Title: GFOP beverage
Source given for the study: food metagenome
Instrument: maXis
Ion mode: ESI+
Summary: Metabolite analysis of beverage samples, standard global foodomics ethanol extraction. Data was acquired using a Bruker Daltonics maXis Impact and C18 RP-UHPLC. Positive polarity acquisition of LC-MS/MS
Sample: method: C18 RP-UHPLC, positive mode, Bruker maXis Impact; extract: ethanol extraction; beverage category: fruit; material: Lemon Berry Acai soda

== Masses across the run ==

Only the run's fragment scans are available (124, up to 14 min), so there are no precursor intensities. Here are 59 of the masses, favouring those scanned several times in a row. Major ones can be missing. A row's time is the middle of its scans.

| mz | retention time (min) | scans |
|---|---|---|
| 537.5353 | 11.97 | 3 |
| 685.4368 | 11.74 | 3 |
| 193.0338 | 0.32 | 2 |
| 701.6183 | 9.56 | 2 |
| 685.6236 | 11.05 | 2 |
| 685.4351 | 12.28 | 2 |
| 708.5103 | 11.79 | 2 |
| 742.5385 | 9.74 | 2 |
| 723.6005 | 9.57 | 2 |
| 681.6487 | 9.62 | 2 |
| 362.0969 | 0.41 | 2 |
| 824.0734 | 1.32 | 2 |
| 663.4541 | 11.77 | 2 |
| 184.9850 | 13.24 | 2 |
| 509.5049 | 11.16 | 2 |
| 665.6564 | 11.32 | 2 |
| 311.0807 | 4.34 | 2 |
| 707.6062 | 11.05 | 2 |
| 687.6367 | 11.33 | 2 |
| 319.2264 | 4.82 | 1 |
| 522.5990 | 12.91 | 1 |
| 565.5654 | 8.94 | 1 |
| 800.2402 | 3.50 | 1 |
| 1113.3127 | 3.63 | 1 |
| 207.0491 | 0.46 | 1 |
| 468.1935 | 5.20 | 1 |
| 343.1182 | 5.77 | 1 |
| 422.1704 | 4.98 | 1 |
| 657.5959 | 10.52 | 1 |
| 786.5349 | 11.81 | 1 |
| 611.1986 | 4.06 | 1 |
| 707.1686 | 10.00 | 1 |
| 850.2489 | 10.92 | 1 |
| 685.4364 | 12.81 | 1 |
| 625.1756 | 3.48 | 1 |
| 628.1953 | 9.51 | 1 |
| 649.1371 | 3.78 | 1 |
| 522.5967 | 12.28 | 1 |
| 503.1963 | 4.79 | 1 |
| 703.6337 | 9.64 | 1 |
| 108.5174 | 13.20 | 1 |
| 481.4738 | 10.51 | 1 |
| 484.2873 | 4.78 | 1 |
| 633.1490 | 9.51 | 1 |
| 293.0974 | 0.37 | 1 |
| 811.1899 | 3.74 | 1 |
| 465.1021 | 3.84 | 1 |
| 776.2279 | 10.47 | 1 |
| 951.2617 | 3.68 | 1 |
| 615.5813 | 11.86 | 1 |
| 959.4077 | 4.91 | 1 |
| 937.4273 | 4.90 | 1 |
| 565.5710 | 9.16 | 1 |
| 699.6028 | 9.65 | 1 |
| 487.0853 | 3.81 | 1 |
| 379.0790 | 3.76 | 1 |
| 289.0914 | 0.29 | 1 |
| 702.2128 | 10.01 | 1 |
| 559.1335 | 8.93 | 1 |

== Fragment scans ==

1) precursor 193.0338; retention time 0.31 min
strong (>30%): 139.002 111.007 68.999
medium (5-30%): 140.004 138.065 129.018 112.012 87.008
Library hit: Citric acid; C6H8O7; [M+H]+; O=C(O)CC(O)(CC(=O)O)C(=O)O.
Assigned peaks:
- 87.008 C3H3O3+
- 111.007 C5H3O3+
- 129.018 C5H5O4+ loss of CH2O2 + H2O

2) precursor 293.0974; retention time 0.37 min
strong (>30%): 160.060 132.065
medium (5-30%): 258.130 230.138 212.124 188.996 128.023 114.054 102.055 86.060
[M+H]+ of C10H16N2O8, probably EDTA, O=C(O)CN(CCN(CC(=O)O)CC(=O)O)CC(=O)O. Class: Carboxylic acids and derivatives.
Structure candidates for C10H16N2O8 [M+H]+, most likely first:
- EDTA, O=C(O)CN(CCN(CC(=O)O)CC(=O)O)CC(=O)O: 77%
- CC(=O)ON(CCN(CC(=O)O)CC(=O)O)CC(=O)O: 5%
- O=CC(O)N(CCN(CC(=O)O)CC(=O)O)CC(=O)O: 5%
- something else: 13%
Assigned peaks:
- 86.060 C4H8NO+
- 102.055 C4H8NO2+
- 114.054 C5H8NO2+
- 132.065 C5H10NO3+
- 160.060 C6H10NO4+

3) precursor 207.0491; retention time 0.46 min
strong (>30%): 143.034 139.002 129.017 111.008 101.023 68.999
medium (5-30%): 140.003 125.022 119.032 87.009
Ion C7H11O7+, likely [M+H]+ of C7H10O7; structure open.
Structure candidates for C7H10O7 [M+H]+, most likely first:
- 2-hydroxy-2-(2-methoxy-2-oxoethyl)butanedioic acid, COC(=O)CC(O)(CC(=O)O)C(=O)O: 37%
- 3-Hydroxy-3-(methoxycarbonyl)pentanedioic acid, COC(=O)C(O)(CC(=O)O)CC(=O)O: 6%
- something else: 57%
Assigned peaks:
- 101.023 C4H5O3+
- 111.008 C5H3O3+
- 129.017 C5H5O4+ loss of C2H6O3
- 143.034 C6H7O4+ loss of CH2O2 + H2O

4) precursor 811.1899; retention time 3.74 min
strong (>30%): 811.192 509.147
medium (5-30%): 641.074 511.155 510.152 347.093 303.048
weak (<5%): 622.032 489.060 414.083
Ion C33H40NaO22+, likely [M+Na]+ of C33H40O22; structure open.
Structure candidates for C33H40O22 [M+Na]+, most likely first:
- Quercetin 3-sophorotrioside, O=c1c(OC2OC(CO)C(O)C(O)C2OC2OC(CO)C(O)C(O)C2OC2OC(CO)C(O)C(O)C2O)c(-c2ccc(O)c(O)c2)oc2cc(O)cc(O)c12: 9%
- O=c1c(O)c(-c2ccc(O)c(O)c2)oc2cc(OC3OC(CO)C(OC4OC(CO)C(OC5OC(CO)C(O)C(O)C5O)C(O)C4O)C(O)C3O)cc(O)c12: 3%
- O=c1c(OC2OC(COC3OC(CO)C(OC4OC(CO)C(O)C(O)C4O)C(O)C3O)C(O)C(O)C2O)c(-c2ccc(O)c(O)c2)oc2cc(O)cc(O)c12 (in silico): 3%
- something else: 85%
Assigned peaks:
- 347.093 C12H20NaO10+
- 811.192 precursor

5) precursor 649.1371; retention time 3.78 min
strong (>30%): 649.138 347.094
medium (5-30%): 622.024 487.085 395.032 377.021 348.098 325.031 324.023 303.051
Ion C27H30NaO17+, likely [M+Na]+ of C27H30O17; structure open. Class: Flavonoids.
Structure candidates for C27H30O17 [M+Na]+, most likely first:
- Quercetin 3-gentiobioside, O=c1c(OC2OC(COC3OC(CO)C(O)C(O)C3O)C(O)C(O)C2O)c(-c2ccc(O)c(O)c2)oc2cc(O)cc(O)c12: 10%
- Quercetin 3-O-sophoroside, O=c1c(OC2OC(CO)C(O)C(O)C2OC2OC(CO)C(O)C(O)C2O)c(-c2ccc(O)c(O)c2)oc2cc(O)cc(O)c12: 3%
- something else: 87%
Assigned peaks:
- 325.031 C15H10NaO7+
- 347.094 C12H20NaO10+
- 649.138 precursor

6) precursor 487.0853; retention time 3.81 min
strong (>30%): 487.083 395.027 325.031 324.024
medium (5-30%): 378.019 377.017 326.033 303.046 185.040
Hyperoside, O=c1c(OC2OC(CO)C(O)C(O)C2O)c(-c2ccc(O)c(O)c2)oc2cc(O)cc(O)c12 or a close isomer (C21H20O12, [M+Na]+).
Structure candidates for C21H20O12 [M+Na]+, most likely first:
- Hyperoside, O=c1c(OC2OC(CO)C(O)C(O)C2O)c(-c2ccc(O)c(O)c2)oc2cc(O)cc(O)c12: 41%
- Spiraeoside, O=c1c(O)c(-c2ccc(OC3OC(CO)C(O)C(O)C3O)c(O)c2)oc2cc(O)cc(O)c12: 4%
- something else: 55%
Assigned peaks:
- 303.046 C13H12NaO7+
- 324.024 C15H9NaO7+•
- 325.031 C15H10NaO7+
- 487.083 precursor

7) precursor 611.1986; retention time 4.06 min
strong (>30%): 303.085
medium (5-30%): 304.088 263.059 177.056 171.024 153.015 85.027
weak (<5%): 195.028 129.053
[M+H]+ of C28H34O15; a weak lead is Hesperidin, COc1ccc(C2CC(=O)c3c(O)cc(OC4OC(COC5OC(C)C(O)C(O)C5O)C(O)C(O)C4O)cc3O2)cc1O or something close to it. Class: Flavonoids.
Assigned peaks:
- 195.028 C9H7O5+
- 263.059 C6H15O11+
- 303.085 C16H15O6+

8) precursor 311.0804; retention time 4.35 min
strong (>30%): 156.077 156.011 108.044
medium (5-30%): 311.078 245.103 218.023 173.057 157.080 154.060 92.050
[M+H]+ of C12H14N4O4S, probably Sulfadimethoxine, COc1cc(NS(=O)(=O)c2ccc(N)cc2)nc(OC)n1.
Structure candidates for C12H14N4O4S [M+H]+, most likely first:
- Sulfadimethoxine, COc1cc(NS(=O)(=O)c2ccc(N)cc2)nc(OC)n1: 79%
- sulphamoprine, COc1cc(OC)nc(NS(=O)(=O)c2ccc(N)cc2)n1: 9%
- Sulfadoxine, COc1ncnc(NS(=O)(=O)c2ccc(N)cc2)c1OC: 5%
- something else: 7%
Assigned peaks:
- 92.050 C6H6N+
- 108.044 C6H6NO+
- 154.060 C6H8N3O2+
- 156.011 C6H6NO2S+
- 156.077 C6H10N3O2+
- 173.057 C9H7N3O+•
- 218.023 C6H8N3O4S+ loss of C6H7N
- 245.103 C12H13N4O2+ loss of H2O2S
- 311.078 precursor

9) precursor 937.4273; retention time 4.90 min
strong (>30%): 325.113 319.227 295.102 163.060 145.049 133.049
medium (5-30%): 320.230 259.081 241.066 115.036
Ion C43H69O22+, likely [M+H]+ of C43H68O22; structure open. Class: Prenol lipids.
Structure candidates for C43H68O22 [M+H]+, most likely first:
- C=C1CC23CCC4C(C)(C(=O)OC5OC(CO)C(O)C(O)C5O)CCCC4(C)C2CC(OC2OC(CO)C(O)C(OC4OC(CO)C(O)C(O)C4O)C2OC2OCC(O)C(O)C2O)C1C3: 9%
- C=C1CC23CCC4C(C)(C(=O)OC5OC(CO)C(O)C(O)C5O)CCCC4(C)C2CCC1(OC1OC(CO)C(O)C(OC2OC(CO)C(O)C(O)C2O)C1OC1OCC(O)C(O)C1O)C3: 8%
- C=C1CC23CCC4C(C)(C(=O)OC5OC(CO)C(O)C(O)C5O)CCCC4(C)C2CCC1(OC1OC(CO)C(O)C(OC2OCC(O)C(O)C2O)C1OC1OC(CO)C(O)C(O)C1O)C3: 5%
- C=C1CC23CCC4C(C)(C(=O)OC5OC(COC6OCC(O)C(O)C6O)C(O)C(O)C5O)CCCC4(C)C2CCC1(OC1OC(CO)C(O)C(O)C1OC1OC(CO)C(O)C(O)C1O)C3: 4%
- C=C1CC23CCC4C(C)(C(=O)OC5OC(CO)C(O)C(OC6OC(CO)C(O)C(O)C6O)C5OC5OCC(O)C(O)C5O)CCCC4(C)C2CCC1(OC1OC(CO)C(O)C(O)C1O)C3: 3%
- something else: 71%
Assigned peaks:
- 133.049 C5H9O4+
- 145.049 C6H9O4+
- 163.060 C6H11O5+
- 259.081 C11H15O7+
- 295.102 C11H19O9+
- 319.227 C20H31O3+
- 325.113 C12H21O10+

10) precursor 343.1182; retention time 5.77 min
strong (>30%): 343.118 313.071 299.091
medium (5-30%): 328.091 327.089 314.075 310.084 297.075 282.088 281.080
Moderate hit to Scutellarein tetramethyl ether, COc1ccc(-c2cc(=O)c3c(OC)c(OC)c(OC)cc3o2)cc1; C19H18O6 as [M+H]+. The formula is firmer than the structure.
Assigned peaks:
- 281.080 C17H13O4+ loss of C2H6O2
- 282.088 C17H14O4+•
- 297.075 C17H13O5+ loss of C2H6O
- 299.091 C17H15O5+ loss of C2H4O
- 310.084 C18H14O5+•
- 313.071 C17H13O6+ loss of C2H6
- 343.118 precursor

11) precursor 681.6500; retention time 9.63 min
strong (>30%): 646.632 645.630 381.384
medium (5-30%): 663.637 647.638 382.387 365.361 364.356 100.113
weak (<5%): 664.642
[M+H]+ of C42H84N2O4; a weak lead is CCCCCCC(O)CCCCCCCCCCC(=O)NCCCCCCNC(=O)CCCCCCCCCCC(O)CCCCCC or something close to it. Class: Fatty Acyls.
Assigned peaks:
- 100.113 C6H14N+
- 364.356 C24H46NO+
- 381.384 C24H49N2O+
- 645.630 C42H81N2O2+ loss of 2 H2O
- 663.637 C42H83N2O3+ loss of H2O

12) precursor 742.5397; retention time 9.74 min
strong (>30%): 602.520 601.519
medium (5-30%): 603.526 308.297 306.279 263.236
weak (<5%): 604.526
phosphatidylethanolamine; PE 36:3; C41H76NO8P; [M+H]+.
Assigned peaks:
- 263.236 C18H31O+
- 306.279 C20H36NO+
- 601.519 C39H69O4+

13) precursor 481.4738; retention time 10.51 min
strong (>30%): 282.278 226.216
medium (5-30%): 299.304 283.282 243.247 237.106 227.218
Ion C30H61N2O2+, likely [M+H]+ of C30H60N2O2; structure open.
Structure candidates for C30H60N2O2 [M+H]+, most likely first:
- CCCCCCCCCCCCCCCC(=O)NCCNC(=O)CCCCCCCCCCC (in silico): 18%
- something else: 82%
Assigned peaks:
- 226.216 C14H28NO+
- 282.278 C18H36NO+
- 299.304 C18H39N2O+

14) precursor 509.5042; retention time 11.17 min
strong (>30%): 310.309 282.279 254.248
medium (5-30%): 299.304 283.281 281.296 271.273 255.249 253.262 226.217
[M+H]+ of C32H64N2O2; a weak lead is N-[2-(tetradecanoylamino)ethyl]hexadecanamide, CCCCCCCCCCCCCCCC(=O)NCCNC(=O)CCCCCCCCCCCCC or something close to it.
Assigned peaks:
- 226.217 C14H28NO+
- 254.248 C16H32NO+
- 271.273 C16H35N2O+
- 281.296 C18H37N2+
- 282.279 C18H36NO+
- 299.304 C18H39N2O+
- 310.309 C20H40NO+

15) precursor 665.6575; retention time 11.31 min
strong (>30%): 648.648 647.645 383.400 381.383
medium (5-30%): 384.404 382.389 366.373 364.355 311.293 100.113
Ion C42H85N2O3+, likely [M+H]+ of C42H84N2O3; structure open.
Structure candidates for C42H84N2O3 [M+H]+, most likely first:
- CCCCCCCCCCCCCCCCCC(=O)NCCCCCCNC(=O)CCCCCCCCCCC(O)CCCCCC (in silico): 19%
- something else: 81%
Assigned peaks:
- 100.113 C6H14N+
- 311.293 C20H39O2+
- 364.355 C24H46NO+
- 366.373 C24H48NO+
- 381.383 C24H49N2O+
- 383.400 C24H51N2O+
- 647.645 C42H83N2O2+ loss of H2O

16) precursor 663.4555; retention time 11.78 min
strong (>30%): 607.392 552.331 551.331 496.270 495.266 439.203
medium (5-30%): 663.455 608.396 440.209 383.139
Putatively Tris(2,4-di-tert-butylphenyl)phosphate (C42H63O4P, [M+H]+): CC(C)(C)c1ccc(OP(=O)(Oc2ccc(C(C)(C)C)cc2C(C)(C)C)Oc2ccc(C(C)(C)C)cc2C(C)(C)C)c(C(C)(C)C)c1 Stereochemistry is not determined.
Assigned peaks:
- 383.139 C22H24O4P+
- 439.203 C26H32O4P+
- 495.266 C30H40O4P+
- 607.392 C38H56O4P+ loss of C4H8
- 663.455 precursor

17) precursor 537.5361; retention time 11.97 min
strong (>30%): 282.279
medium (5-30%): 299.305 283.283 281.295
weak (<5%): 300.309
[M+H]+ of C34H68N2O2; a weak lead is N-[2-(hexadecanoylamino)ethyl]hexadecanamide, CCCCCCCCCCCCCCCC(=O)NCCNC(=O)CCCCCCCCCCCCCCC or something close to it. Class: Fatty Acyls.
Assigned peaks:
- 281.295 C18H37N2+
- 282.279 C18H36NO+
- 299.305 C18H39N2O+

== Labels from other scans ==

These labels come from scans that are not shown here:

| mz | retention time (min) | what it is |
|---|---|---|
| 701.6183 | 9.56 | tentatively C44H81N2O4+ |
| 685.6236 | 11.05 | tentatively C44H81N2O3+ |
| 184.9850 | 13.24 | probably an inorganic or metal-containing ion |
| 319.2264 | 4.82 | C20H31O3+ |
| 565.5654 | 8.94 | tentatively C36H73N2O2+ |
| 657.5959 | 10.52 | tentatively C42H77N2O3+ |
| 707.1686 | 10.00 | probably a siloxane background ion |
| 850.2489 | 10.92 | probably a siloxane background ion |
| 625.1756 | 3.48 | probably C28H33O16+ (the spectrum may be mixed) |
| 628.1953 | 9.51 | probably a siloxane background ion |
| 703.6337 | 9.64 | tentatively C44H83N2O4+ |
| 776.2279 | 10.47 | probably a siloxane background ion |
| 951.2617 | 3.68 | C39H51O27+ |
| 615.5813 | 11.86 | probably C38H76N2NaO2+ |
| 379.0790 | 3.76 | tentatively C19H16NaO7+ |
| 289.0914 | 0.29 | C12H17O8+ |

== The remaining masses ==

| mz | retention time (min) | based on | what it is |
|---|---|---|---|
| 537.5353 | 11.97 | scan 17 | tentatively N-[2-(hexadecanoylamino)ethyl]hexadecanamide or an isomer, C34H68N2O2 [M+H]+, usually a lab contaminant |
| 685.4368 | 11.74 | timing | probably [M+Na]+ of the molecule that gives 663.4541 (putatively Tris(2,4-di-tert-butylphenyl)phosphate), usually a lab contaminant |
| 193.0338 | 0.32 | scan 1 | putatively Citric acid, C6H8O7 [M+H]+ |
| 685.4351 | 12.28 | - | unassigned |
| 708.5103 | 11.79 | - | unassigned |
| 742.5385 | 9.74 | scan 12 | PE 36:3, C41H76NO8P [M+H]+ |
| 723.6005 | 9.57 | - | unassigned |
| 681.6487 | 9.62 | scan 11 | tentatively CCCCCCC(O)CCCCCCCCCCC(=O)NCCCCCCNC(=O)CCCCCCCCCCC(O)CCCCCC or an isomer, C42H84N2O4 [M+H]+, usually a lab contaminant |
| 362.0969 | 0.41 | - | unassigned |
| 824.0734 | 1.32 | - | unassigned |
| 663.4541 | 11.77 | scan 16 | putatively Tris(2,4-di-tert-butylphenyl)phosphate, C42H63O4P [M+H]+, usually a lab contaminant |
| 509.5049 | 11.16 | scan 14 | tentatively N-[2-(tetradecanoylamino)ethyl]hexadecanamide or an isomer, C32H64N2O2 [M+H]+, usually a lab contaminant |
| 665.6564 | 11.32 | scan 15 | probably C42H84N2O3 [M+H]+ |
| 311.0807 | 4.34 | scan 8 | likely Sulfadimethoxine, C12H14N4O4S [M+H]+, often an added standard |
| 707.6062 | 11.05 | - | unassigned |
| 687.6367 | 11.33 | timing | probably [M+Na]+ of the molecule that gives 665.6564 (C42H84N2O3) |
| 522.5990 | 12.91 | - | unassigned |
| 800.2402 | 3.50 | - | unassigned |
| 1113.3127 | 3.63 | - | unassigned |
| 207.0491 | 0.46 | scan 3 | probably C7H10O7 [M+H]+ |
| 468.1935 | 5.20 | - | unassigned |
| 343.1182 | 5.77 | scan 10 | tentatively Scutellarein tetramethyl ether or an isomer, C19H18O6 [M+H]+ |
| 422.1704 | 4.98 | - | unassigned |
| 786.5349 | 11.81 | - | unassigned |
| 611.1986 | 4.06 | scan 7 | tentatively Hesperidin or an isomer, C28H34O15 [M+H]+ |
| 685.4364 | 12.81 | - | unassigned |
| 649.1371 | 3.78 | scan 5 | probably C27H30O17 [M+Na]+ |
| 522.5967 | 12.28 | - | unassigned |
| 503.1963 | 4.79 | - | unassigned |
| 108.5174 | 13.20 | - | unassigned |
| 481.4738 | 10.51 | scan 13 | probably C30H60N2O2 [M+H]+ |
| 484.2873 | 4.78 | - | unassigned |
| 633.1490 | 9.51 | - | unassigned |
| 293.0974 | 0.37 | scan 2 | likely EDTA, C10H16N2O8 [M+H]+, usually a lab contaminant |
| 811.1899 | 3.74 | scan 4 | probably C33H40O22 [M+Na]+ |
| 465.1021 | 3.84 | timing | probably [M+H]+ of the molecule that gives 487.0853 (Hyperoside or an isomer) |
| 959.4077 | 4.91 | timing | probably [M+Na]+ of the molecule that gives 937.4273 (C43H68O22) |
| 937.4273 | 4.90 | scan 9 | probably C43H68O22 [M+H]+ |
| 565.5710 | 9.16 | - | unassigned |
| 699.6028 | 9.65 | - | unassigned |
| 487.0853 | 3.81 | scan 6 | Hyperoside or an isomer, C21H20O12 [M+Na]+ |
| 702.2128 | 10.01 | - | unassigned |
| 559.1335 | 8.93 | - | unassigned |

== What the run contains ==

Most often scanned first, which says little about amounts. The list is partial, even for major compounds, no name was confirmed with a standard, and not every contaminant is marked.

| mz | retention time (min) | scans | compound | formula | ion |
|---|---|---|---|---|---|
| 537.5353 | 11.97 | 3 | tentatively N-[2-(hexadecanoylamino)ethyl]hexadecanamide or an isomer, usually a lab contaminant | C34H68N2O2 | [M+H]+ |
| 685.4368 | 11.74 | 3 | putatively Tris(2,4-di-tert-butylphenyl)phosphate, usually a lab contaminant | C42H63O4P | probably [M+Na]+ |
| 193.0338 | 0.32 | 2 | putatively Citric acid | C6H8O7 | [M+H]+ |
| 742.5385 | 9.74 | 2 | PE 36:3 | C41H76NO8P | [M+H]+ |
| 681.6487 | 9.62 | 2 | tentatively CCCCCCC(O)CCCCCCCCCCC(=O)NCCCCCCNC(=O)CCCCCCCCCCC(O)CCCCCC or an isomer, usually a lab contaminant | C42H84N2O4 | [M+H]+ |
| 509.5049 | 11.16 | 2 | tentatively N-[2-(tetradecanoylamino)ethyl]hexadecanamide or an isomer, usually a lab contaminant | C32H64N2O2 | [M+H]+ |
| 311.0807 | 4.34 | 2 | likely Sulfadimethoxine, often an added standard | C12H14N4O4S | [M+H]+ |
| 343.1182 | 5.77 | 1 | tentatively Scutellarein tetramethyl ether or an isomer | C19H18O6 | [M+H]+ |
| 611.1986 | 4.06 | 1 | tentatively Hesperidin or an isomer | C28H34O15 | [M+H]+ |
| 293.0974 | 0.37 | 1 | likely EDTA, usually a lab contaminant | C10H16N2O8 | [M+H]+ |
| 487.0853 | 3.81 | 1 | Hyperoside or an isomer | C21H20O12 | [M+Na]+ |